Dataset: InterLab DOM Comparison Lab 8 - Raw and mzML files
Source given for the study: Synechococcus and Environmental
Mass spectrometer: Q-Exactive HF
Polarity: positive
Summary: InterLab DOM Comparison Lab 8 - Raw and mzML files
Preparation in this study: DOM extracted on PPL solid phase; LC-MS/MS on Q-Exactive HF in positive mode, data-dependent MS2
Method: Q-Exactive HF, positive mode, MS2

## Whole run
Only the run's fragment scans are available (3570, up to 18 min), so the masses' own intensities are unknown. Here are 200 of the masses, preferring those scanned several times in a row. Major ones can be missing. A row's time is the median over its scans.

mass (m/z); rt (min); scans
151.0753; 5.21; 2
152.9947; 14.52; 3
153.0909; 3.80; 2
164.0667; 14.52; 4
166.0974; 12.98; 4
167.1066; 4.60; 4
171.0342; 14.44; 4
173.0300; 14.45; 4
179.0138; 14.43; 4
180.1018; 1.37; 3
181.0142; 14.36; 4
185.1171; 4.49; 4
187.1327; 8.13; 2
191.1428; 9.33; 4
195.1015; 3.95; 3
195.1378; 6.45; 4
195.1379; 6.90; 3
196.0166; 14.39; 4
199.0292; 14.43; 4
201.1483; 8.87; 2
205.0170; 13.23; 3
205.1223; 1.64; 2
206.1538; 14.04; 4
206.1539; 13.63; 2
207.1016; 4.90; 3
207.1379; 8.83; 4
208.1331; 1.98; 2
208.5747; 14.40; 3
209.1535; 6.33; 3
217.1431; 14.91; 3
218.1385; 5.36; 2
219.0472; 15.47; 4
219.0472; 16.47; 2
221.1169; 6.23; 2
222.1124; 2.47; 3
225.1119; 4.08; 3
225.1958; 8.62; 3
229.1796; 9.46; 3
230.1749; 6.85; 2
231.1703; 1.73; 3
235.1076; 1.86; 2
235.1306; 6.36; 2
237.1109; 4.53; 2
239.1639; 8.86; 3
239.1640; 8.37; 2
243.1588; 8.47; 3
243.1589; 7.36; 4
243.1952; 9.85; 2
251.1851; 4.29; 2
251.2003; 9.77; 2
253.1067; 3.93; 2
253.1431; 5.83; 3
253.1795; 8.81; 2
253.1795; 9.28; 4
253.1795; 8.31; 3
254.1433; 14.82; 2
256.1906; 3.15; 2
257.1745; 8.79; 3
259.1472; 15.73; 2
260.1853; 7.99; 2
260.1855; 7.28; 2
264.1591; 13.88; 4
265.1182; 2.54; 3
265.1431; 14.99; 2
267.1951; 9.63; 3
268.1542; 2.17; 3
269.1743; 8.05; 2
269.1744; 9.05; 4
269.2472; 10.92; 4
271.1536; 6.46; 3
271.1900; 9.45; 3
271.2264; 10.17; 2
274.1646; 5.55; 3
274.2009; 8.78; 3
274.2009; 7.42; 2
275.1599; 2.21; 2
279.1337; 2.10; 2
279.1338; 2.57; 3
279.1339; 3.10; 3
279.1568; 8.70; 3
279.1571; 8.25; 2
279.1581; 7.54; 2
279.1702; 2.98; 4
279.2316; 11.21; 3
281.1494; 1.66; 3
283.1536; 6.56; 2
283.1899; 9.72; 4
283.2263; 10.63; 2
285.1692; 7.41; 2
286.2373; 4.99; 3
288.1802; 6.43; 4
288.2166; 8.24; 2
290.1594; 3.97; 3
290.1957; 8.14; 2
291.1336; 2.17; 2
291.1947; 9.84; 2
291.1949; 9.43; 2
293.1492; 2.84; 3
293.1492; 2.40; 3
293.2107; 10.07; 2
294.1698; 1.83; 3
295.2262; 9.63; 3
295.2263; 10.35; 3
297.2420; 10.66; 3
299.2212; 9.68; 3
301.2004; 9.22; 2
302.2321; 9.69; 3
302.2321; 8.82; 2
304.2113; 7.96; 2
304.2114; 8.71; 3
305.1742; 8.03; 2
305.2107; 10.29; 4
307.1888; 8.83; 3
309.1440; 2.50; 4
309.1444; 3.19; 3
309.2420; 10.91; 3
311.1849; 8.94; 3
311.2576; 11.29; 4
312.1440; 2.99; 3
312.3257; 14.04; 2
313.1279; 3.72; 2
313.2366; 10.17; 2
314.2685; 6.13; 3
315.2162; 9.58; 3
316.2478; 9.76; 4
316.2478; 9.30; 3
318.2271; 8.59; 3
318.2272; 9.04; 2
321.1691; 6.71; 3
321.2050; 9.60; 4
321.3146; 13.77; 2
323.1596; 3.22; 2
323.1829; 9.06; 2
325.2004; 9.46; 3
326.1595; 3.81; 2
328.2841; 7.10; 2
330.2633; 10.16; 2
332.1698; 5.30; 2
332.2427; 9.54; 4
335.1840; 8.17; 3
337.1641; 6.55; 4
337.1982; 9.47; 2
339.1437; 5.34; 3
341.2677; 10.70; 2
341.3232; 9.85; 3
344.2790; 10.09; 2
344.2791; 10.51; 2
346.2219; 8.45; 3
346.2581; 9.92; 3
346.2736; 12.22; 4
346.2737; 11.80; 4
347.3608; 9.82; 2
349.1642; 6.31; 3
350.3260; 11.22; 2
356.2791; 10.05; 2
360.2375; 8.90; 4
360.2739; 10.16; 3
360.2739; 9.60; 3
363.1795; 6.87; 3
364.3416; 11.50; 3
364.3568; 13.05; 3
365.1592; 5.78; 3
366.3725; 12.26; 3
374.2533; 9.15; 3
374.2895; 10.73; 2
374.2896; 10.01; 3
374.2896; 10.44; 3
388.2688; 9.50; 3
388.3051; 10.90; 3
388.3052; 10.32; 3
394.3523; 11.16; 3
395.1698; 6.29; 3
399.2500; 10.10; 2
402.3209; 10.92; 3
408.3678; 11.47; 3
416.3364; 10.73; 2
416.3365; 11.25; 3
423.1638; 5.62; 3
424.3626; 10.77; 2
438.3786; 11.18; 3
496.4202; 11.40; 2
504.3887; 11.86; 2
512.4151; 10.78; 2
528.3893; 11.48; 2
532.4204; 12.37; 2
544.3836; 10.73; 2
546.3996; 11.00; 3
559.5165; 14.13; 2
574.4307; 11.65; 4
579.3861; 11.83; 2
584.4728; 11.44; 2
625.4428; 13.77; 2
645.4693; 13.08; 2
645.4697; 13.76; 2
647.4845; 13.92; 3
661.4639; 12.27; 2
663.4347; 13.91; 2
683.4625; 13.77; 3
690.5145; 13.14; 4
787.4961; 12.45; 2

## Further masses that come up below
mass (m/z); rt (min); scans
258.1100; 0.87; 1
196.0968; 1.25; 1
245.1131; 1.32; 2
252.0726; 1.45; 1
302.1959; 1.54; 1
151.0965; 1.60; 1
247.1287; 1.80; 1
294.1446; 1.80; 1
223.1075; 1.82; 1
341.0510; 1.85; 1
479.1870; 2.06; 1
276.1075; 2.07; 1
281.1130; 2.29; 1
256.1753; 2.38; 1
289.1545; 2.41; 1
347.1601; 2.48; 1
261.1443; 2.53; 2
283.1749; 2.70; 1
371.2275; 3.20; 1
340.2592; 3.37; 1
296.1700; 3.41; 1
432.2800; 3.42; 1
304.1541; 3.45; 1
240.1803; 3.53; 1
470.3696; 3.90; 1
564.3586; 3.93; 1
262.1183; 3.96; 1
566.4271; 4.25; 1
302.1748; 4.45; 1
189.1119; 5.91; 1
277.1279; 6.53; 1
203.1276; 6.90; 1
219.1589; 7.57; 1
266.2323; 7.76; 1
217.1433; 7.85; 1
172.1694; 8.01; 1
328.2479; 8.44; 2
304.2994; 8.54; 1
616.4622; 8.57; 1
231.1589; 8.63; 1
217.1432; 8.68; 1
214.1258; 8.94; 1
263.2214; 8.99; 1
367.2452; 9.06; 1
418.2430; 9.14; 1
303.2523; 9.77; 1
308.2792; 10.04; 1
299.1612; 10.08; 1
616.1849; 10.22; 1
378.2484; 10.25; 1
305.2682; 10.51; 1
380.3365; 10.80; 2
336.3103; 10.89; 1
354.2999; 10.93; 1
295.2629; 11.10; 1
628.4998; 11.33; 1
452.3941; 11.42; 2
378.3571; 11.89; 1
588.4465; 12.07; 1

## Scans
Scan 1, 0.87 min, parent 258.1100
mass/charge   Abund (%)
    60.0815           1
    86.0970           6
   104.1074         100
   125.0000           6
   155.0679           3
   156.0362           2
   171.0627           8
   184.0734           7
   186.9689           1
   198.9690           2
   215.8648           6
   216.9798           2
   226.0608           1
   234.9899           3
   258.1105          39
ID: Glycero-3-phosphocholine, C8H20NO6P, [M+H]+, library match (level 2). SMILES O=P([O-])(OCC[N+](C)(C)C)OCC(O)CO.
Peak assignments: 60.0815 C3H10N+ (C5H11O6P lost); 86.0970 C5H12N+ (C3H9O6P lost); 104.1074 C5H14NO+ (C3H7O5P lost); 125.0000 C2H6O4P+ (C6H15NO2 lost); 184.0734 C5H15NO4P+ (C3H6O2 lost); 258.1105 C8H21NO6P+ precursor

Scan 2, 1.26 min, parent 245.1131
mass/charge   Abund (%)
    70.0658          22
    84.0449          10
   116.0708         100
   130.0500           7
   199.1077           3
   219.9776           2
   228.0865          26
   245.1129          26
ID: Tentatively gamma-Glutamylproline, NC(CCC(=O)N1CCCC1C(=O)O)C(=O)O (C10H16N2O5, [M+H]+). Confidence 0.62. Likely class: Carboxylic acids and derivatives.
Peak assignments: 70.0658 C4H8N+ (C6H9NO5 lost); 84.0449 C4H6NO+ (C6H11NO4 lost); 116.0708 C5H10NO2+ (C5H7NO3 lost); 130.0500 C5H8NO3+ (C5H9NO2 lost); 228.0865 C10H14NO5+ (NH3 lost); 245.1129 C10H17N2O5+ precursor
Chance of each structure for C10H16N2O5 [M+H]+: gamma-Glutamylproline, NC(CCC(=O)N1CCCC1C(=O)O)C(=O)O 0.62; Glu-Pro, NC(CCC(=O)O)C(=O)N1CCCC1C(=O)O 0.04; other 0.34

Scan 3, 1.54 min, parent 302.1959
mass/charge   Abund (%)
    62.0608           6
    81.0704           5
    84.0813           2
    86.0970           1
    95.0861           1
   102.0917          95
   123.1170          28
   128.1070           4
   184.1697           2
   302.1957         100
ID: Tentatively CC1(C)CC(OC(=O)CCC(=O)O)CC(C)(C)N1CCO (C15H27NO5, [M+H]+). Confidence 0.65.
Peak assignments: 62.0608 C2H8NO+; 81.0704 C6H9+; 102.0917 C5H12NO+; 123.1170 C9H15+ (C6H13NO5 lost); 128.1070 C7H14NO+ (C8H14O4 lost); 302.1957 C15H28NO5+ precursor
Chance of each structure for C15H27NO5 [M+H]+: CC1(C)CC(OC(=O)CCC(=O)O)CC(C)(C)N1CCO 0.65; CC1(C)CC(O)CC(C)(C)N1CCOC(=O)CCC(=O)O 0.05; CCON1C(C)(C)CC(OC(=O)CCC(=O)O)CC1(C)C 0.04; CC(O)N1C(C)(C)CC(OC(=O)CCC(=O)O)CC1(C)C 0.03; other 0.23

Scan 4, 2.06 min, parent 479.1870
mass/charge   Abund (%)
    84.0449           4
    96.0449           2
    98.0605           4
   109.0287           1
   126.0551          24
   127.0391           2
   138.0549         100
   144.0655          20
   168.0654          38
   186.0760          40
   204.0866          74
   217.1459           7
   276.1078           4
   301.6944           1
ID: Likely (NAG)(NAM)-None, CC(=O)NC1C(OC2C(CO)OC(O)C(NC(C)=O)C2OC(C)C(=O)O)OC(CO)C(O)C1O or a close isomer (C19H32N2O13, [M+H-H2O]+). Confidence 0.82. Likely class: Organooxygen compounds.
Peak assignments: 98.0605 C5H8NO+; 126.0551 C6H8NO2+; 138.0549 C7H8NO2+; 144.0655 C6H10NO3+; 168.0654 C8H10NO3+; 186.0760 C8H12NO4+; 204.0866 C8H14NO5+
Chance of each structure: (NAG)(NAM)-None, CC(=O)NC1C(OC2C(CO)OC(O)C(NC(C)=O)C2OC(C)C(=O)O)OC(CO)C(O)C1O as [M+H-H2O]+ 0.48; (NAG)(anNAM)-None, CC(=O)NC1C(OC2C3COC(O3)C(NC(C)=O)C2OC(C)C(=O)O)OC(CO)C(O)C1O as [M+H]+ 0.07; beta-MurNAc-(1->4)-GlcpNAc, CC(=O)NC1C(O)OC(CO)C(OC2OC(CO)C(O)C(OC(C)C(=O)O)C2NC(C)=O)C1O as [M+H-H2O]+ 0.07; CC(=O)NC1C(OC(=O)C(C)OC2C(O)C(CO)OC(O)C2NC(C)=O)OC(CO)C(O)C1O as [M+H-H2O]+ 0.03; other 0.35

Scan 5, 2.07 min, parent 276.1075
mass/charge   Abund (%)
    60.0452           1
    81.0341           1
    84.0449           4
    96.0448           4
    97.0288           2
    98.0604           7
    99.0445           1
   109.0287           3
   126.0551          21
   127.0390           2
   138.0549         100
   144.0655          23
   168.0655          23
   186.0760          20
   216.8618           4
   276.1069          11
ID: Likely N-Acetylmuramic Acid, CC(=O)NC1C(O)OC(CO)C(O)C1OC(C)C(=O)O (C11H19NO8, [M+H-H2O]+). Confidence 0.77. Likely class: Organooxygen compounds.
Peak assignments: 98.0604 C5H8NO+ (C6H10O6 lost); 126.0551 C6H8NO2+ (C5H10O5 lost); 138.0549 C7H8NO2+ (C4H10O5 lost); 144.0655 C6H10NO3+ (C5H8O4 lost); 168.0655 C8H10NO3+ (C3H8O4 lost); 186.0760 C8H12NO4+ (C3H6O3 lost); 276.1069 C11H18NO7+ precursor
Chance of each structure: N-Acetylmuramic Acid, CC(=O)NC1C(O)OC(CO)C(O)C1OC(C)C(=O)O as [M+H-H2O]+ 0.77; CC(O)=NC1C2OCC(O2)C(O)C1OC(C)C(=O)O as [M+H]+ 0.13; other 0.10

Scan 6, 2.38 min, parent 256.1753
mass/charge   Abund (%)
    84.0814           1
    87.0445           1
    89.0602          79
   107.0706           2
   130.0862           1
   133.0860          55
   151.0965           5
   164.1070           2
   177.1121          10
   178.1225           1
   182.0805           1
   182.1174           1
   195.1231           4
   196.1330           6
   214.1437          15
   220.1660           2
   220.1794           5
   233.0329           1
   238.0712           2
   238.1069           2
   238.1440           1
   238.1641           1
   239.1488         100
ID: Best structure, with high confidence: pentaethylene glycol, OCCOCCOCCOCCOCCO (C10H22O6, [M+NH4]+). Confidence 0.91. Likely class: Organooxygen compounds.
Peak assignments: 89.0602 C4H9O2+ (piece *CCOCCO); 133.0860 C6H13O3+ (piece *CCOCCOCCO); 151.0965 C6H15O4+ (piece *OCCOCCOCCO); 177.1121 C8H17O4+ (piece *CCOCCOCCOCCO); 239.1488 C10H23O6+ (NH3 lost)
Chance of each structure for C10H22O6 [M+NH4]+: pentaethylene glycol, OCCOCCOCCOCCOCCO 0.91; other 0.09

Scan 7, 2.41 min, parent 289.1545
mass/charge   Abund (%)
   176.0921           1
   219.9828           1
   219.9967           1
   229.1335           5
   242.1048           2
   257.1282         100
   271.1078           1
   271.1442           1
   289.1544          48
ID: Tentatively COC(=O)c1ccc(C)cc1C1=NC(C)(C(C)C)C(=O)N1 (C16H20N2O3, [M+H]+). Confidence 0.62.
Peak assignments: 229.1335 C14H17N2O+ (C2H4O2 lost); 257.1282 C15H17N2O2+ (CH4O lost); 289.1544 C16H21N2O3+ precursor
Chance of each structure for C16H20N2O3 [M+H]+: COC(=O)c1ccc(C)cc1C1=NC(C)(C(C)C)C(=O)N1 0.62; Imazamethabenz methyl (meta), COC(=O)c1cc(C)ccc1C1=NC(C)(C(C)C)C(=O)N1 0.16; Rollipyrrole, C=CC1=C(C)C(=O)NC1(C=C1NC(=O)C(CC)=C1C)OC 0.06; CCC1=C(C)C(=O)NC1=Cc1[nH]c(C)c(C(=O)OC)c1C 0.04; other 0.12

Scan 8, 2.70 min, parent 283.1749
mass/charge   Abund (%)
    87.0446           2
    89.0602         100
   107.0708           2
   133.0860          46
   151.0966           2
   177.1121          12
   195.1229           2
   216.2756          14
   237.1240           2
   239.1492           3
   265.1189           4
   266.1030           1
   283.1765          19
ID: Hexaethylene glycol, C12H26O7, [M+H]+, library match (level 2). SMILES OCCOCCOCCOCCOCCOCCO.
Peak assignments: 87.0446 C4H7O2+; 89.0602 C4H9O2+ (piece *CCOCCO); 133.0860 C6H13O3+ (piece *CCOCCOCCO); 151.0966 C6H15O4+ (piece *OCCOCCOCCO); 177.1121 C8H17O4+ (piece *CCOCCOCCOCCO); 195.1229 C8H19O5+ (piece *OCCOCCOCCOCCO); 239.1492 C10H23O6+ (C2H4O lost); 283.1765 C12H27O7+ precursor

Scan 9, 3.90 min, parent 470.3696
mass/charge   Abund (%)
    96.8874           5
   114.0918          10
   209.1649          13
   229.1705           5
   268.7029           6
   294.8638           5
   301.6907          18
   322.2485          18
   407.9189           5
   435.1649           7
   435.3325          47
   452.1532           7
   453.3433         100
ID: Tentatively O=C1CCCCCNC(=O)CCCCCNC(=O)CCCCCNC(=O)CCCCCN1 (C24H44N4O4, [M+NH4]+). Confidence 0.59.
Peak assignments: 114.0918 C6H12NO+; 209.1649 C12H21N2O+; 229.1705 C15H21N2+; 322.2485 C18H32N3O2+ (C6H16N2O2 lost); 435.3325 C24H43N4O3+ (H2O + NH3 lost); 453.3433 C24H45N4O4+ (NH3 lost)
Chance of each structure for C24H44N4O4 [M+NH4]+: O=C1CCCCCNC(=O)CCCCCNC(=O)CCCCCNC(=O)CCCCCN1 0.59; other 0.41

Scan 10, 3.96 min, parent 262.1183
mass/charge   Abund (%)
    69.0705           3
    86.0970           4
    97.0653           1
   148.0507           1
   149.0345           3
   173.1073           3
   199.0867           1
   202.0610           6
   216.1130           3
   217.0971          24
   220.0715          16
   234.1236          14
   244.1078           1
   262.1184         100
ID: Neutral formula C13H15N3O3 ([M+H]+); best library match Imazapyr, SMILES CC(C)C1(C)N=C(c2ncccc2C(=O)O)NC1=O.
Peak assignments: 69.0705 C5H9+ (C8H7N3O3 lost); 86.0970 C5H12N+ (C8H4N2O3 lost); 97.0653 C6H9O+ (C7H7N3O2 lost); 148.0507 C7H6N3O+ (C6H10O2 lost); 149.0345 C7H5N2O2+ (C6H11NO lost); 173.1073 C11H13N2+ (C2H3NO3 lost); 199.0867 C12H11N2O+ (CH5NO2 lost); 202.0610 C10H8N3O2+ (C3H8O lost); 216.1130 C12H14N3O+ (CH2O2 lost); 217.0971 C12H13N2O2+ (CH3NO lost); 220.0715 C10H10N3O3+ (C3H6 lost); 234.1236 C12H16N3O2+ (CO lost); 244.1078 C13H14N3O2+ (H2O lost); 262.1184 C13H16N3O3+ precursor

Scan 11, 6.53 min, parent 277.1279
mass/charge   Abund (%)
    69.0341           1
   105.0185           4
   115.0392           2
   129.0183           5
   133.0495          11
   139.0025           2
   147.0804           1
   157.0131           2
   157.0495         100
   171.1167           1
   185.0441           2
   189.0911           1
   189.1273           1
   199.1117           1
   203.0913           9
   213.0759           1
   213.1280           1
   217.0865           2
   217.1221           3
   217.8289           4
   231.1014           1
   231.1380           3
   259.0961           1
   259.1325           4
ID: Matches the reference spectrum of Triethyl citrate. Formula C12H20O7, ion [M+H]+, structure CCOC(=O)CC(O)(CC(=O)OCC)C(=O)OCC. Class: Organic acids and derivatives / Carboxylic acids and derivatives.
Peak assignments: 105.0185 C3H5O4+ (C9H16O3 lost); 115.0392 C5H7O3+ (C7H14O4 lost); 129.0183 C5H5O4+ (C7H16O3 lost); 133.0495 C5H9O4+ (C7H12O3 lost); 157.0495 C7H9O4+ (C5H12O3 lost); 203.0913 C9H15O5+ (C3H6O2 lost); 213.0759 C10H13O5+

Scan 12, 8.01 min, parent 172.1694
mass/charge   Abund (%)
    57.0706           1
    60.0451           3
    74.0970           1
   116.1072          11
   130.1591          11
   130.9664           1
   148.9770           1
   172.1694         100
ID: Likely N,N-Dibutylacetamide, CCCCN(CCCC)C(C)=O (C10H21NO, [M+H]+). Confidence 0.71.
Peak assignments: 57.0706 C4H9+ (piece *CCCC); 60.0451 C2H6NO+ (C8H16 lost); 74.0970 C4H12N+ (C6H10O lost); 116.1072 C6H14NO+ (piece *N(CCCC)C(C)=O); 130.1591 C8H20N+ (C2H2O lost); 172.1694 C10H22NO+ precursor
Chance of each structure for C10H21NO [M+H]+: N,N-Dibutylacetamide, CCCCN(CCCC)C(C)=O 0.71; other 0.29

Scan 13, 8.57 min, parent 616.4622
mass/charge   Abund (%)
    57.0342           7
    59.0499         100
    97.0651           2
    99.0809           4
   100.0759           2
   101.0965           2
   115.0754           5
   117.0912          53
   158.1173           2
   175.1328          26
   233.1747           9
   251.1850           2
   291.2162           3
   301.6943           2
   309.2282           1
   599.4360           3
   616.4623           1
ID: Likely PPG (10), CC(O)COC(C)COC(C)COC(C)COC(C)COC(C)COC(C)COC(C)COC(C)COC(C)CO (C30H62O11, [M+NH4]+). Confidence 0.81. Likely class: Organooxygen compounds.
Peak assignments: 57.0342 C3H5O+; 59.0499 C3H7O+; 115.0754 C6H11O2+; 117.0912 C6H13O2+; 175.1328 C9H19O3+; 233.1747 C12H25O4+; 616.4623 C30H66NO11+ precursor
Chance of each structure for C30H62O11 [M+NH4]+: PPG (10), CC(O)COC(C)COC(C)COC(C)COC(C)COC(C)COC(C)COC(C)COC(C)COC(C)CO 0.81; CC(O)COC(C)COC(C)COC(C)COC(C)COCC(C)OCC(C)OCC(C)OCC(C)OCC(C)O 0.06; other 0.13

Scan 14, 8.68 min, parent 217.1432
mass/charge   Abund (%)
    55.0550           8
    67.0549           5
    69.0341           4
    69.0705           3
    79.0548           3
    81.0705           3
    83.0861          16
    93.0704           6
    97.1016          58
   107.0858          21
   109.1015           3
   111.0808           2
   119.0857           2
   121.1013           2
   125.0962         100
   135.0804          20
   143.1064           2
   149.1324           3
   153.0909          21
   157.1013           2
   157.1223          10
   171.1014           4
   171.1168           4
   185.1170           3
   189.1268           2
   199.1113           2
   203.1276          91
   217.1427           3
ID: Likely Dimethyl azelate, COC(=O)CCCCCCCC(=O)OC (C11H20O4, [M+H]+). Confidence 0.71. Likely class: Fatty Acyls.
Peak assignments: 55.0550 C4H7+ (C7H14O4 lost); 67.0549 C5H7+ (C6H14O4 lost); 69.0341 C4H5O+ (C7H16O3 lost); 83.0861 C6H11+ (C5H10O4 lost); 93.0704 C7H9+; 97.1016 C7H13+ (C4H8O4 lost); 107.0858 C8H11+; 125.0962 C8H13O+ (C3H8O3 lost); 135.0804 C9H11O+; 153.0909 C9H13O2+; 157.1223 C9H17O2+ (piece *CCCCCCCC(=O)OC); 203.1276 C10H19O4+ (CH2 lost); 217.1427 C11H21O4+ precursor
Chance of each structure for C11H20O4 [M+H]+: Dimethyl azelate, COC(=O)CCCCCCCC(=O)OC 0.71; 10-Methoxy-10-oxodecanoic acid, COC(=O)CCCCCCCCC(=O)O 0.04; other 0.25

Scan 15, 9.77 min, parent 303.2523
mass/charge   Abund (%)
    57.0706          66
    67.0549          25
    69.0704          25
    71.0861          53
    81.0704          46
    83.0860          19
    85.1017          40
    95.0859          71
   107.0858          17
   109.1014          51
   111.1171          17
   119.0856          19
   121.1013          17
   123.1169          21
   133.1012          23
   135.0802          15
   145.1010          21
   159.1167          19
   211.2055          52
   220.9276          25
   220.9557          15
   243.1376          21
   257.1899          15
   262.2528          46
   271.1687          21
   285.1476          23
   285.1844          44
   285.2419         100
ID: Probably MG 14:0, C17H34O4, as [M+H]+. Confidence 0.82.
Peak assignments: 57.0706 C4H9+; 67.0549 C5H7+; 69.0704 C5H9+; 71.0861 C5H11+; 81.0704 C6H9+; 83.0860 C6H11+; 85.1017 C6H13+; 95.0859 C7H11+; 107.0858 C8H11+; 109.1014 C8H13+; 111.1171 C8H15+ (C9H20O4 lost); 119.0856 C9H11+; 121.1013 C9H13+; 123.1169 C9H15+; 133.1012 C10H13+; 135.0802 C9H11O+; 145.1010 C11H13+; 159.1167 C12H15+; 211.2055 C14H27O+ (C3H8O3 lost); 285.2419 C17H33O3+ (H2O lost)

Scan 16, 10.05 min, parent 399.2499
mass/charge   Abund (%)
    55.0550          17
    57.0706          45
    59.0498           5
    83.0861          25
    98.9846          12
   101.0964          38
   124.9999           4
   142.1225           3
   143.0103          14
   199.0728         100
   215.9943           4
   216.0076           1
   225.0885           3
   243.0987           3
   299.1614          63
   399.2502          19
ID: Best structure, with high confidence: Tri(butoxyethyl)phosphate, CCCCOCCOP(=O)(OCCOCCCC)OCCOCCCC (C18H39O7P, [M+H]+). Confidence 0.97. Likely class: Organic phosphoric acids and derivatives.
Peak assignments: 55.0550 C4H7+; 57.0706 C4H9+ (piece *CCCC); 59.0498 C3H7O+; 83.0861 C6H11+; 98.9846 H4O4P+; 101.0964 C6H13O+ (piece *CCOCCCC); 143.0103 C2H8O5P+; 199.0728 C6H16O5P+; 299.1614 C12H28O6P+ (piece *OP(=O)(OCCOCCCC)OCCOCCCC); 399.2502 C18H40O7P+ precursor
Chance of each structure for C18H39O7P [M+H]+: Tri(butoxyethyl)phosphate, CCCCOCCOP(=O)(OCCOCCCC)OCCOCCCC 0.97; other 0.03

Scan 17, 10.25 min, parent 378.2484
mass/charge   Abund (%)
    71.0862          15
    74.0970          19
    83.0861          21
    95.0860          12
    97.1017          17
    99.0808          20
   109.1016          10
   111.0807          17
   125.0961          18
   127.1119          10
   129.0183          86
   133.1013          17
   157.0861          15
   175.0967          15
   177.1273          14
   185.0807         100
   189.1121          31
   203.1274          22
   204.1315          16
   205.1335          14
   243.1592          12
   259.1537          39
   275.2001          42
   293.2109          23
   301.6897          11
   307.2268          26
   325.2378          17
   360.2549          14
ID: Tentatively Tributyl citrate, CCCCOC(=O)CC(O)(CC(=O)OCCCC)C(=O)OCCCC (C18H32O7, [M+NH4]+). Confidence 0.61.
Peak assignments: 71.0862 C5H11+; 83.0861 C6H11+; 95.0860 C7H11+; 97.1017 C7H13+; 99.0808 C6H11O+; 109.1016 C8H13+; 111.0807 C7H11O+; 125.0961 C8H13O+; 127.1119 C8H15O+; 129.0183 C5H5O4+; 133.1013 C10H13+; 157.0861 C8H13O3+; 175.0967 C8H15O4+; 177.1273 C12H17O+; 185.0807 C9H13O4+; 189.1121 C9H17O4+ (C9H19NO3 lost); 203.1274 C10H19O4+ (C8H17NO3 lost); 243.1592 C13H23O4+ (C5H13NO3 lost); 259.1537 C13H23O5+ (C5H13NO2 lost)
Chance of each structure for C18H32O7 [M+NH4]+: Tributyl citrate, CCCCOC(=O)CC(O)(CC(=O)OCCCC)C(=O)OCCCC 0.61; tris(2-methylpropyl) 2-hydroxypropane-1,2,3-tricarboxylate, CC(C)COC(=O)CC(O)(CC(=O)OCC(C)C)C(=O)OCC(C)C 0.05; other 0.34

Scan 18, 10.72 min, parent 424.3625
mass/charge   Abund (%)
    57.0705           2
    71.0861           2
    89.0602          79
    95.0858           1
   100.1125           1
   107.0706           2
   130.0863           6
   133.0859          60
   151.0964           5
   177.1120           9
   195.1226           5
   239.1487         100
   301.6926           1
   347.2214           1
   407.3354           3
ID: Likely Laureth-5, CCCCCCCCCCCCOCCOCCOCCOCCOCCO or a close isomer (C22H46O6, [M+NH4]+). Confidence 0.77. Likely class: Organooxygen compounds.
Peak assignments: 151.0964 C6H15O4+; 195.1226 C8H19O5+; 239.1487 C10H23O6+ (C12H27N lost)
Chance of each structure for C22H46O6 [M+NH4]+: Laureth-5, CCCCCCCCCCCCOCCOCCOCCOCCOCCO 0.49; CCCCCCCCCCC(C)OCCOCCOCCOCCOCCO 0.17; CCCCCCCCCC(CC)OCCOCCOCCOCCOCCO 0.09; CCCCCCCC(CCCC)OCCOCCOCCOCCOCCO 0.04; other 0.21

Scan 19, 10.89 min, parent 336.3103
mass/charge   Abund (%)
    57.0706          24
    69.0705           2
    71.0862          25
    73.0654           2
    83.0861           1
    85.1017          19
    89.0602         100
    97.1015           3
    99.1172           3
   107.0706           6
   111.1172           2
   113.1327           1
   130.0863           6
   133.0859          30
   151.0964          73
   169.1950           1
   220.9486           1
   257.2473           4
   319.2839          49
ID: Likely Triethylene Glycol Monododecyl Ether, CCCCCCCCCCCCOCCOCCOCCO or a close isomer (C18H38O4, [M+NH4]+). Confidence 0.71. Likely class: Organooxygen compounds.
Peak assignments: 57.0706 C4H9+; 71.0862 C5H11+; 85.1017 C6H13+; 107.0706 C4H11O3+; 151.0964 C6H15O4+ (C12H27N lost); 319.2839 C18H39O4+ (NH3 lost)

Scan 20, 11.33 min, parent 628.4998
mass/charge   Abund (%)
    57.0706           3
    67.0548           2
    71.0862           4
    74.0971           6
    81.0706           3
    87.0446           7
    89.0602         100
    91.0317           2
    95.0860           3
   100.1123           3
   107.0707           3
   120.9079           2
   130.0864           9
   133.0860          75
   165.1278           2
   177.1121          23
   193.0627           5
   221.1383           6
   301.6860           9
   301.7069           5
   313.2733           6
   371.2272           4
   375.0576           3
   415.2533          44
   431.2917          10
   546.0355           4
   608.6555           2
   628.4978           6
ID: [M+NH4]+ of C32H66O10; a weak lead is CCCCCCCCCCCCCCOCCOCCOCCOCCOCCOCCOCCOCCOCCO or something close to it. Confidence 0.59. Likely class: Organooxygen compounds. This scan alone may not settle the call.
Peak assignments: 71.0862 C5H11+; 87.0446 C4H7O2+; 89.0602 C4H9O2+; 133.0860 C6H13O3+; 177.1121 C8H17O4+; 221.1383 C10H21O5+; 313.2733 C19H37O3+; 371.2272 C16H35O9+; 415.2533 C18H39O10+; 628.4978 C32H70NO10+ precursor

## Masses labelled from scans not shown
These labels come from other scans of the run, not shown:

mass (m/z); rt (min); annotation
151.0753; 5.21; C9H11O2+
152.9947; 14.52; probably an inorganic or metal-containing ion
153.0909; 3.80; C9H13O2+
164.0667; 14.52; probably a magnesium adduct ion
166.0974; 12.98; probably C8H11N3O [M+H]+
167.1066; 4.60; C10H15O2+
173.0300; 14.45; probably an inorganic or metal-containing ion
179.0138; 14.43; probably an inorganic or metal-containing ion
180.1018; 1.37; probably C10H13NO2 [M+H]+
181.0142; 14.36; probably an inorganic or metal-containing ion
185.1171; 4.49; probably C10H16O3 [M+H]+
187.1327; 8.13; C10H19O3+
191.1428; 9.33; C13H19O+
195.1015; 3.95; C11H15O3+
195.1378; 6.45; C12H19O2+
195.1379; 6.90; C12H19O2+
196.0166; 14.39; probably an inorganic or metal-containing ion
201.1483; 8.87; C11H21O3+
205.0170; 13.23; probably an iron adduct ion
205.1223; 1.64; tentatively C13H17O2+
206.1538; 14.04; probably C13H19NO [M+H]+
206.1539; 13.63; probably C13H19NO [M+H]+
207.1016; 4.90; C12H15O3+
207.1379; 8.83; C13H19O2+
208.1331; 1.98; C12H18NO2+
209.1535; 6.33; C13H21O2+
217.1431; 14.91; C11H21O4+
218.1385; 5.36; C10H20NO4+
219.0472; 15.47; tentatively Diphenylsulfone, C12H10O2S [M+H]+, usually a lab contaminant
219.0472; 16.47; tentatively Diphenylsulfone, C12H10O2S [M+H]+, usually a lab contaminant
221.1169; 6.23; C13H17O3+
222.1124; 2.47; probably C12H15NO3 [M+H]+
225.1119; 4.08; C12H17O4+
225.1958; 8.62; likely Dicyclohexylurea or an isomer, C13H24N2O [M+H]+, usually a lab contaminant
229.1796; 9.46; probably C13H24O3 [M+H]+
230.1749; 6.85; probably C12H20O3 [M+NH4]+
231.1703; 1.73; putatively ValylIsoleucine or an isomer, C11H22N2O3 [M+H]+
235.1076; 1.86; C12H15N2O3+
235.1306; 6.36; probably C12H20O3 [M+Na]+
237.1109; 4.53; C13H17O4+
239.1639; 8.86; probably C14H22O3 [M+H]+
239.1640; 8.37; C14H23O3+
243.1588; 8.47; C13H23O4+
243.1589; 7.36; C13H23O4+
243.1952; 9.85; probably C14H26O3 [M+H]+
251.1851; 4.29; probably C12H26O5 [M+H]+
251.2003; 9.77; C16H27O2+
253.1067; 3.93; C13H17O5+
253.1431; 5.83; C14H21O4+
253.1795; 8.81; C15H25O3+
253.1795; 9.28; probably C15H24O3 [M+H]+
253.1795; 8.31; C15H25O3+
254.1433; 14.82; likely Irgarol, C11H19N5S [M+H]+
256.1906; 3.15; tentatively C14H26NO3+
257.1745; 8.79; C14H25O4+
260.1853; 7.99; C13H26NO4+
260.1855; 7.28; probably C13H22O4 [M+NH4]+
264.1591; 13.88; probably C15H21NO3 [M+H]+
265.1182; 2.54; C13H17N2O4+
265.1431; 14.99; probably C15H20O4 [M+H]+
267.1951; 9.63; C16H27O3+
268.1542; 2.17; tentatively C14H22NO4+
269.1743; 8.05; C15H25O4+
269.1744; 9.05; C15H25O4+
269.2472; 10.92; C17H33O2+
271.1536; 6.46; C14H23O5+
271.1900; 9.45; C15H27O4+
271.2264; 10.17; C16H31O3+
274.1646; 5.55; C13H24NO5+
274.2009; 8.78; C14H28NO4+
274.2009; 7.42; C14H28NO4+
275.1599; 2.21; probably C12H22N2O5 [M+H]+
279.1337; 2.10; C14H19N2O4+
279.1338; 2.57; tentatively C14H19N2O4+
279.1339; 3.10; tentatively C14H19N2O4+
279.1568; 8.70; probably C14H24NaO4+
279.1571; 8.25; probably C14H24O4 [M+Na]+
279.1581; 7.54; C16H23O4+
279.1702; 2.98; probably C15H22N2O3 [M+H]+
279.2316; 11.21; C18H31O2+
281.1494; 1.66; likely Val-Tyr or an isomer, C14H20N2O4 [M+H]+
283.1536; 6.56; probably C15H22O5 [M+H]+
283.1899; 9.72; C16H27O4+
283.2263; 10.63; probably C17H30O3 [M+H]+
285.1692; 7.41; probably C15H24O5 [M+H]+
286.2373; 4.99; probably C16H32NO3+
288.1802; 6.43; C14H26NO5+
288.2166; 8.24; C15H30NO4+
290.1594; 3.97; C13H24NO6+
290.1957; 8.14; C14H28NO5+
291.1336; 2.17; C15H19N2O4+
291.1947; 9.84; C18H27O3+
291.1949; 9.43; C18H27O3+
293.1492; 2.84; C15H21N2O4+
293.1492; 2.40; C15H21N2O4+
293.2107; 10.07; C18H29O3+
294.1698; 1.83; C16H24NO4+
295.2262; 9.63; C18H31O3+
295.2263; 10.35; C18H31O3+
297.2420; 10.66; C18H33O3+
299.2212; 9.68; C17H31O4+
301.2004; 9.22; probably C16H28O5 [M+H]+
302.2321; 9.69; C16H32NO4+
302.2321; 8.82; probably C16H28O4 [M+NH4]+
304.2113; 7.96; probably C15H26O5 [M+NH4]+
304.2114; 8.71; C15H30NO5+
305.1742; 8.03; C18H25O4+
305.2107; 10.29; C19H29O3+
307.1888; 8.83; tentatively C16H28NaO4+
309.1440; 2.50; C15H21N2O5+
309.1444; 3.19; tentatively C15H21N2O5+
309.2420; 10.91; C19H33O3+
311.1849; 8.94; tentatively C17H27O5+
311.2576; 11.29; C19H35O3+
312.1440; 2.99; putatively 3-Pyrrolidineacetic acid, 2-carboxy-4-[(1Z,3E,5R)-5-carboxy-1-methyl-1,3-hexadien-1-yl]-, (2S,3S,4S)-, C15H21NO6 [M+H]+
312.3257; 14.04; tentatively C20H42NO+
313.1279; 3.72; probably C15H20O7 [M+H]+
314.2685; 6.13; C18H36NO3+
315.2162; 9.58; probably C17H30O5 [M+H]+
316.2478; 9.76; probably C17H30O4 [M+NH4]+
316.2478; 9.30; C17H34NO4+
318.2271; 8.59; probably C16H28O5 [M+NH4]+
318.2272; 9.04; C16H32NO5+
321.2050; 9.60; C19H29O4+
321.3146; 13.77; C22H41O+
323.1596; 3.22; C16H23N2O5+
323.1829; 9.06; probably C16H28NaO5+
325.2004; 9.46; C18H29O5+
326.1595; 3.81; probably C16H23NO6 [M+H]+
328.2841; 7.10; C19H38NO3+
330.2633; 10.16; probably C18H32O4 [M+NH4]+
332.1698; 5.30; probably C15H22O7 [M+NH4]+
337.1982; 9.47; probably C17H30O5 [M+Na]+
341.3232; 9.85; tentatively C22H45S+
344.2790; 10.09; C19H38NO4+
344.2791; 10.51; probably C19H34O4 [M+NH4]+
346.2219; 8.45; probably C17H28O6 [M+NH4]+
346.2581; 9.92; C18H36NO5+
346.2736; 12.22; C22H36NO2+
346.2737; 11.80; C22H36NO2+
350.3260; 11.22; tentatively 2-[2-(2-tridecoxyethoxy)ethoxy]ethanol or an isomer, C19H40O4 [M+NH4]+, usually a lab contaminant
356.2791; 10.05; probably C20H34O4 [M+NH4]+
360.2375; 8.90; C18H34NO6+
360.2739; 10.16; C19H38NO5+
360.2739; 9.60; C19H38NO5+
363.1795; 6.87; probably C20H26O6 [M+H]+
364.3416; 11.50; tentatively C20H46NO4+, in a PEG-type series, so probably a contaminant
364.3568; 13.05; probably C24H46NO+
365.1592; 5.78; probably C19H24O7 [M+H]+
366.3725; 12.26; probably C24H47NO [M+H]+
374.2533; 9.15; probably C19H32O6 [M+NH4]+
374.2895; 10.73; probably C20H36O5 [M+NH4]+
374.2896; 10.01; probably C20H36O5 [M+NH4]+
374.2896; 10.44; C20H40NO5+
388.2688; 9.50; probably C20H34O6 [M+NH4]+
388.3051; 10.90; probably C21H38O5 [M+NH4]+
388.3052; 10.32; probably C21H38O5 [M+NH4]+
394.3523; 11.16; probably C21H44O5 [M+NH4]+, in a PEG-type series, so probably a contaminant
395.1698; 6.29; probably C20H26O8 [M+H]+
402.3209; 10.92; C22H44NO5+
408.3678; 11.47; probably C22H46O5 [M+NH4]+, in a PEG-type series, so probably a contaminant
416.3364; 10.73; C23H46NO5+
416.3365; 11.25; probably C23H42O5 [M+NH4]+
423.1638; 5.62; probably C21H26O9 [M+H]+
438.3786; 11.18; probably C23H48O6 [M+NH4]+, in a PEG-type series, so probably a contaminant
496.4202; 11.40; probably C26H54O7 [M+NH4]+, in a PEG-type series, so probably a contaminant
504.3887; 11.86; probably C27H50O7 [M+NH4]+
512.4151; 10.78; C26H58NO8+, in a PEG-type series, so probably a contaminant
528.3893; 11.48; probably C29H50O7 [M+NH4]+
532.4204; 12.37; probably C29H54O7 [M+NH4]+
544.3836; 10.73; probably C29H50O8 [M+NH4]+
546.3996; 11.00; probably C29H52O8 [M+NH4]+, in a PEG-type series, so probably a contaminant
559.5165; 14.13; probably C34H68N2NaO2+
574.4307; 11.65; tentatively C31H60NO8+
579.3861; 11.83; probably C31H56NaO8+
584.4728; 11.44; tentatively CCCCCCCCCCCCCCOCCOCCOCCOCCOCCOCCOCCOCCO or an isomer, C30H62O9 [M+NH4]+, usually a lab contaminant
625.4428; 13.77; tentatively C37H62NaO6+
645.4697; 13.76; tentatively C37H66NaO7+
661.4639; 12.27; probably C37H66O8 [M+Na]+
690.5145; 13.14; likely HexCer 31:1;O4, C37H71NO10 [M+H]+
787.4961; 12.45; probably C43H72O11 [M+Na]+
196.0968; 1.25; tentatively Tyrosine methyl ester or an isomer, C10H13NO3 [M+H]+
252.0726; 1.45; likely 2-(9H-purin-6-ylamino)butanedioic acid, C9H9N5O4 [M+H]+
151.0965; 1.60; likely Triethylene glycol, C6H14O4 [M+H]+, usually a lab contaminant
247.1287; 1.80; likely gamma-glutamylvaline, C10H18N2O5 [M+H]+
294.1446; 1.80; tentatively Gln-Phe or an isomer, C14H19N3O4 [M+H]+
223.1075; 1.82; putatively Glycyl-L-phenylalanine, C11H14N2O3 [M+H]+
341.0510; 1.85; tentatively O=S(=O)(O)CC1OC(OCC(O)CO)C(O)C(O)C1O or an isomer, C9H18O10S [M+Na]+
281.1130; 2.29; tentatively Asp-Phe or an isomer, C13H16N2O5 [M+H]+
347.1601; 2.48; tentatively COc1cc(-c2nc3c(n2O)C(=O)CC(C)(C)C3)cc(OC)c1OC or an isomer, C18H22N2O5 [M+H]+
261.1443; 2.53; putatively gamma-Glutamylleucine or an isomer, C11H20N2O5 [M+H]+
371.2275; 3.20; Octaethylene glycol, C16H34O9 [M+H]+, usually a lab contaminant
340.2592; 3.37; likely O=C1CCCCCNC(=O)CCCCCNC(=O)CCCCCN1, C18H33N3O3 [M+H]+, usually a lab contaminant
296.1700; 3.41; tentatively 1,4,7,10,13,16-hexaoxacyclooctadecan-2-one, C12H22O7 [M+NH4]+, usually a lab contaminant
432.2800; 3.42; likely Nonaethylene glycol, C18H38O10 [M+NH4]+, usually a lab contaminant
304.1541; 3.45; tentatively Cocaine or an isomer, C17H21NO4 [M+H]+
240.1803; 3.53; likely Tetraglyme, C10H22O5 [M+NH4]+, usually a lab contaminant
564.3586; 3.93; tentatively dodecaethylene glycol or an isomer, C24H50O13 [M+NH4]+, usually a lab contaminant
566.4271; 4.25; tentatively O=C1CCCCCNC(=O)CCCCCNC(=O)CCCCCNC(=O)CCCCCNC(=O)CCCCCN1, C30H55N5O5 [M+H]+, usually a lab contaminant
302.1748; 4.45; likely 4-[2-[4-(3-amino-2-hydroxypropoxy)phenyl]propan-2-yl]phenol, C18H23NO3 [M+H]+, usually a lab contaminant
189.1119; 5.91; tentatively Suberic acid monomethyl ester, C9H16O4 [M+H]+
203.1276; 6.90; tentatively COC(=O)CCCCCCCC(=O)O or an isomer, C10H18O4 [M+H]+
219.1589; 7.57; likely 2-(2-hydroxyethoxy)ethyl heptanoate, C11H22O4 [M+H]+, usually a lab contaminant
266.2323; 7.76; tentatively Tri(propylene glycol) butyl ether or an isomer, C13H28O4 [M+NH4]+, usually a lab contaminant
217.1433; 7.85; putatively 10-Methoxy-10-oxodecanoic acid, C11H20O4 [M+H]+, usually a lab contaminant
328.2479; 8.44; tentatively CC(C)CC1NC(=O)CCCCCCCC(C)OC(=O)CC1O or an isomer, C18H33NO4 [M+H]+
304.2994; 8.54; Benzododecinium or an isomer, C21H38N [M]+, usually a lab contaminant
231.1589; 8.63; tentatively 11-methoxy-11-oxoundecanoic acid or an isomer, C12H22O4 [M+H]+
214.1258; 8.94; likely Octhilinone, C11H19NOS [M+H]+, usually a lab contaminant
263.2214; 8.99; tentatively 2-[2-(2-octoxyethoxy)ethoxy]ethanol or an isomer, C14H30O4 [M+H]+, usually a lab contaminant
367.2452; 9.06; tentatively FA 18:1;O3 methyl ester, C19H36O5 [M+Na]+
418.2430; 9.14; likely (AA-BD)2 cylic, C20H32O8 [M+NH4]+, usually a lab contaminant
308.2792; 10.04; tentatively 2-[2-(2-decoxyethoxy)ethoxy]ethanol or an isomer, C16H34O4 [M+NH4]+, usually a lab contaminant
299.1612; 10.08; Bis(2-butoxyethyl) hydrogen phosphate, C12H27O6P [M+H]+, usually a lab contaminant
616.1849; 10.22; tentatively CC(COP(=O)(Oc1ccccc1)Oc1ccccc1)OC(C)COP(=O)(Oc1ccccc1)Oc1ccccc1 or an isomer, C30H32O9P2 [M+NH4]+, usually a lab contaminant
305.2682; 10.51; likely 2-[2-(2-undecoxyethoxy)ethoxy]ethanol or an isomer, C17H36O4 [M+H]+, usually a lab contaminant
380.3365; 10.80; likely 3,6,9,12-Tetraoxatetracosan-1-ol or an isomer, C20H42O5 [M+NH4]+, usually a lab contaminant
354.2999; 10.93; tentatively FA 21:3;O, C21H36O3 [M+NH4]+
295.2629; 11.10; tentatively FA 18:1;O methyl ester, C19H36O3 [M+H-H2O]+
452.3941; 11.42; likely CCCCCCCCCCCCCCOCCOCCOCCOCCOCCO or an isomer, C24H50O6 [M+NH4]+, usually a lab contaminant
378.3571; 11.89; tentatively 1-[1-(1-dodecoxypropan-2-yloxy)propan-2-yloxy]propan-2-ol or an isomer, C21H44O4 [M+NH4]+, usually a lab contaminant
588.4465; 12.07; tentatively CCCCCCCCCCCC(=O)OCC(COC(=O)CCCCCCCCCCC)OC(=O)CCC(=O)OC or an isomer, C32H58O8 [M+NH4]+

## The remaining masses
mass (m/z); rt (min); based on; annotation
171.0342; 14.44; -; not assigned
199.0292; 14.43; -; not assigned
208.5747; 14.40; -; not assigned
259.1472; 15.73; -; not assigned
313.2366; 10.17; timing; probably [M+H]+ of the molecule that gives 330.2633 (C18H32O4)
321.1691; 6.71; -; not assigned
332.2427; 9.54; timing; probably [M+NH4]+ of the molecule that gives 315.2162 (C17H30O5)
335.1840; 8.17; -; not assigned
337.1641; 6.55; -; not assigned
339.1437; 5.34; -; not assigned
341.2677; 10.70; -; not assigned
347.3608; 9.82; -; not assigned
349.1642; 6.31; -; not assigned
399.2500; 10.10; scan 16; Tri(butoxyethyl)phosphate, C18H39O7P [M+H]+, usually a lab contaminant
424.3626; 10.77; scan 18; likely Laureth-5 or an isomer, C22H46O6 [M+NH4]+, usually a lab contaminant
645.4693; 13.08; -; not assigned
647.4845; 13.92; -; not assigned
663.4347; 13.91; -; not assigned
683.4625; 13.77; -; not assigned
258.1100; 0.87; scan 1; putatively Glycero-3-phosphocholine, C8H20NO6P [M+H]+
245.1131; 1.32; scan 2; tentatively gamma-Glutamylproline, C10H16N2O5 [M+H]+
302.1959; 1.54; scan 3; tentatively CC1(C)CC(OC(=O)CCC(=O)O)CC(C)(C)N1CCO, C15H27NO5 [M+H]+, usually a lab contaminant
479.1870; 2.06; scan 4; likely (NAG)(NAM)-None or an isomer, C19H32N2O13 [M+H-H2O]+
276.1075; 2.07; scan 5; likely N-Acetylmuramic Acid, C11H19NO8 [M+H-H2O]+
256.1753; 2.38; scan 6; pentaethylene glycol, C10H22O6 [M+NH4]+, usually a lab contaminant
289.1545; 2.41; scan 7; tentatively COC(=O)c1ccc(C)cc1C1=NC(C)(C(C)C)C(=O)N1, C16H20N2O3 [M+H]+
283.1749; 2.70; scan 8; putatively Hexaethylene glycol, C12H26O7 [M+H]+, usually a lab contaminant
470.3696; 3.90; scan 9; tentatively O=C1CCCCCNC(=O)CCCCCNC(=O)CCCCCNC(=O)CCCCCN1, C24H44N4O4 [M+NH4]+, usually a lab contaminant
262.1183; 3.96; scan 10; putatively Imazapyr, C13H15N3O3 [M+H]+
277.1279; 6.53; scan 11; putatively Triethyl citrate, C12H20O7 [M+H]+, usually a lab contaminant
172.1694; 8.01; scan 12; likely N,N-Dibutylacetamide, C10H21NO [M+H]+, usually a lab contaminant
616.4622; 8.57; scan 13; likely PPG (10), C30H62O11 [M+NH4]+, usually a lab contaminant
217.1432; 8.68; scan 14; likely Dimethyl azelate, C11H20O4 [M+H]+
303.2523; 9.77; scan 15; likely MG 14:0, C17H34O4 [M+H]+
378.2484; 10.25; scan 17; tentatively Tributyl citrate, C18H32O7 [M+NH4]+, usually a lab contaminant
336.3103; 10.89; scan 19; likely Triethylene Glycol Monododecyl Ether or an isomer, C18H38O4 [M+NH4]+, usually a lab contaminant
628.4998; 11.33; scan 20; tentatively CCCCCCCCCCCCCCOCCOCCOCCOCCOCCOCCOCCOCCOCCO or an isomer, C32H66O10 [M+NH4]+, usually a lab contaminant

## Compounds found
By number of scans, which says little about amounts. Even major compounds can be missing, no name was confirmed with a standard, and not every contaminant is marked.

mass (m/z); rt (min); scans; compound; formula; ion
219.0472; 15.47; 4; tentatively Diphenylsulfone, usually a lab contaminant; C12H10O2S; [M+H]+
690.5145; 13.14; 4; likely HexCer 31:1;O4; C37H71NO10; [M+H]+
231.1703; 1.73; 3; putatively ValylIsoleucine or an isomer; C11H22N2O3; [M+H]+
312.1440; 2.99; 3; putatively 3-Pyrrolidineacetic acid, 2-carboxy-4-[(1Z,3E,5R)-5-carboxy-1-methyl-1,3-hexadien-1-yl]-, (2S,3S,4S)-; C15H21NO6; [M+H]+
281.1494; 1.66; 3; likely Val-Tyr or an isomer; C14H20N2O4; [M+H]+
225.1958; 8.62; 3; likely Dicyclohexylurea or an isomer, usually a lab contaminant; C13H24N2O; [M+H]+
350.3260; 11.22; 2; tentatively 2-[2-(2-tridecoxyethoxy)ethoxy]ethanol or an isomer, usually a lab contaminant; C19H40O4; [M+NH4]+
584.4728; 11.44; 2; tentatively CCCCCCCCCCCCCCOCCOCCOCCOCCOCCOCCOCCOCCO or an isomer, usually a lab contaminant; C30H62O9; [M+NH4]+
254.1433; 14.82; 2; likely Irgarol; C11H19N5S; [M+H]+
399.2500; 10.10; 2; Tri(butoxyethyl)phosphate, usually a lab contaminant; C18H39O7P; [M+H]+
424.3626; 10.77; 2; likely Laureth-5 or an isomer, usually a lab contaminant; C22H46O6; [M+NH4]+
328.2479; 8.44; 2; tentatively CC(C)CC1NC(=O)CCCCCCCC(C)OC(=O)CC1O or an isomer; C18H33NO4; [M+H]+
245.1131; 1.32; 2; tentatively gamma-Glutamylproline; C10H16N2O5; [M+H]+
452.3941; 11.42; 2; likely CCCCCCCCCCCCCCOCCOCCOCCOCCOCCO or an isomer, usually a lab contaminant; C24H50O6; [M+NH4]+
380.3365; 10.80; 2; likely 3,6,9,12-Tetraoxatetracosan-1-ol or an isomer, usually a lab contaminant; C20H42O5; [M+NH4]+
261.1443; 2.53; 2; putatively gamma-Glutamylleucine or an isomer; C11H20N2O5; [M+H]+
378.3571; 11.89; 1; tentatively 1-[1-(1-dodecoxypropan-2-yloxy)propan-2-yloxy]propan-2-ol or an isomer, usually a lab contaminant; C21H44O4; [M+NH4]+
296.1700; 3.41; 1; tentatively 1,4,7,10,13,16-hexaoxacyclooctadecan-2-one, usually a lab contaminant; C12H22O7; [M+NH4]+
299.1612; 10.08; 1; Bis(2-butoxyethyl) hydrogen phosphate, usually a lab contaminant; C12H27O6P; [M+H]+
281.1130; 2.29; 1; tentatively Asp-Phe or an isomer; C13H16N2O5; [M+H]+
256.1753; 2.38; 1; pentaethylene glycol, usually a lab contaminant; C10H22O6; [M+NH4]+
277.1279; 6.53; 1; putatively Triethyl citrate, usually a lab contaminant; C12H20O7; [M+H]+
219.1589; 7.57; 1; likely 2-(2-hydroxyethoxy)ethyl heptanoate, usually a lab contaminant; C11H22O4; [M+H]+
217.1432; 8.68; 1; likely Dimethyl azelate; C11H20O4; [M+H]+
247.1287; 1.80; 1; likely gamma-glutamylvaline; C10H18N2O5; [M+H]+
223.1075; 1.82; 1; putatively Glycyl-L-phenylalanine; C11H14N2O3; [M+H]+
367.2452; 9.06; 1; tentatively FA 18:1;O3 methyl ester; C19H36O5; [M+Na]+
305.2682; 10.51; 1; likely 2-[2-(2-undecoxyethoxy)ethoxy]ethanol or an isomer, usually a lab contaminant; C17H36O4; [M+H]+
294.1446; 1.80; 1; tentatively Gln-Phe or an isomer; C14H19N3O4; [M+H]+
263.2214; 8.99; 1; tentatively 2-[2-(2-octoxyethoxy)ethoxy]ethanol or an isomer, usually a lab contaminant; C14H30O4; [M+H]+
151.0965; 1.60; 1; likely Triethylene glycol, usually a lab contaminant; C6H14O4; [M+H]+
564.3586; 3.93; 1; tentatively dodecaethylene glycol or an isomer, usually a lab contaminant; C24H50O13; [M+NH4]+
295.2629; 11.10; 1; tentatively FA 18:1;O methyl ester; C19H36O3; [M+H-H2O]+
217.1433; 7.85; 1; putatively 10-Methoxy-10-oxodecanoic acid, usually a lab contaminant; C11H20O4; [M+H]+
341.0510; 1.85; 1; tentatively O=S(=O)(O)CC1OC(OCC(O)CO)C(O)C(O)C1O or an isomer; C9H18O10S; [M+Na]+
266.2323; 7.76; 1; tentatively Tri(propylene glycol) butyl ether or an isomer, usually a lab contaminant; C13H28O4; [M+NH4]+
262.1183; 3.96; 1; putatively Imazapyr; C13H15N3O3; [M+H]+
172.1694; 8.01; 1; likely N,N-Dibutylacetamide, usually a lab contaminant; C10H21NO; [M+H]+
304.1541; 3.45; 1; tentatively Cocaine or an isomer; C17H21NO4; [M+H]+
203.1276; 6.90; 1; tentatively COC(=O)CCCCCCCC(=O)O or an isomer; C10H18O4; [M+H]+
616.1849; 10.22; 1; tentatively CC(COP(=O)(Oc1ccccc1)Oc1ccccc1)OC(C)COP(=O)(Oc1ccccc1)Oc1ccccc1 or an isomer, usually a lab contaminant; C30H32O9P2; [M+NH4]+
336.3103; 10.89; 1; likely Triethylene Glycol Monododecyl Ether or an isomer, usually a lab contaminant; C18H38O4; [M+NH4]+
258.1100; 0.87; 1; putatively Glycero-3-phosphocholine; C8H20NO6P; [M+H]+
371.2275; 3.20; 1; Octaethylene glycol, usually a lab contaminant; C16H34O9; [M+H]+
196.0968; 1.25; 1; tentatively Tyrosine methyl ester or an isomer; C10H13NO3; [M+H]+
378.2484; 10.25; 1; tentatively Tributyl citrate, usually a lab contaminant; C18H32O7; [M+NH4]+
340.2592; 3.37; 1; likely O=C1CCCCCNC(=O)CCCCCNC(=O)CCCCCN1, usually a lab contaminant; C18H33N3O3; [M+H]+
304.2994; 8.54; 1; Benzododecinium or an isomer, usually a lab contaminant; C21H38N; [M]+
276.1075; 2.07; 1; likely N-Acetylmuramic Acid; C11H19NO8; [M+H-H2O]+
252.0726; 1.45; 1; likely 2-(9H-purin-6-ylamino)butanedioic acid; C9H9N5O4; [M+H]+
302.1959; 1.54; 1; tentatively CC1(C)CC(OC(=O)CCC(=O)O)CC(C)(C)N1CCO, usually a lab contaminant; C15H27NO5; [M+H]+
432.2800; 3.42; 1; likely Nonaethylene glycol, usually a lab contaminant; C18H38O10; [M+NH4]+
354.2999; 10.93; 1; tentatively FA 21:3;O; C21H36O3; [M+NH4]+
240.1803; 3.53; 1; likely Tetraglyme, usually a lab contaminant; C10H22O5; [M+NH4]+
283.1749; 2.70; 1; putatively Hexaethylene glycol, usually a lab contaminant; C12H26O7; [M+H]+
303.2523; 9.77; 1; likely MG 14:0; C17H34O4; [M+H]+
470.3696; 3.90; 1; tentatively O=C1CCCCCNC(=O)CCCCCNC(=O)CCCCCNC(=O)CCCCCN1, usually a lab contaminant; C24H44N4O4; [M+NH4]+
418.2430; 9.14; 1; likely (AA-BD)2 cylic, usually a lab contaminant; C20H32O8; [M+NH4]+
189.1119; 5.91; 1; tentatively Suberic acid monomethyl ester; C9H16O4; [M+H]+
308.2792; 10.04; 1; tentatively 2-[2-(2-decoxyethoxy)ethoxy]ethanol or an isomer, usually a lab contaminant; C16H34O4; [M+NH4]+
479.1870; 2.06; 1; likely (NAG)(NAM)-None or an isomer; C19H32N2O13; [M+H-H2O]+
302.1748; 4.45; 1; likely 4-[2-[4-(3-amino-2-hydroxypropoxy)phenyl]propan-2-yl]phenol, usually a lab contaminant; C18H23NO3; [M+H]+
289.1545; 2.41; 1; tentatively COC(=O)c1ccc(C)cc1C1=NC(C)(C(C)C)C(=O)N1; C16H20N2O3; [M+H]+
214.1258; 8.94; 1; likely Octhilinone, usually a lab contaminant; C11H19NOS; [M+H]+
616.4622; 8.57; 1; likely PPG (10), usually a lab contaminant; C30H62O11; [M+NH4]+
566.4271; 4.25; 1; tentatively O=C1CCCCCNC(=O)CCCCCNC(=O)CCCCCNC(=O)CCCCCNC(=O)CCCCCN1, usually a lab contaminant; C30H55N5O5; [M+H]+
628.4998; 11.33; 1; tentatively CCCCCCCCCCCCCCOCCOCCOCCOCCOCCOCCOCCOCCOCCO or an isomer, usually a lab contaminant; C32H66O10; [M+NH4]+
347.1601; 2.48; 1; tentatively COc1cc(-c2nc3c(n2O)C(=O)CC(C)(C)C3)cc(OC)c1OC or an isomer; C18H22N2O5; [M+H]+
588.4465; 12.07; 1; tentatively CCCCCCCCCCCC(=O)OCC(COC(=O)CCCCCCCCCCC)OC(=O)CCC(=O)OC or an isomer; C32H58O8; [M+NH4]+
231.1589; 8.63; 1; tentatively 11-methoxy-11-oxoundecanoic acid or an isomer; C12H22O4; [M+H]+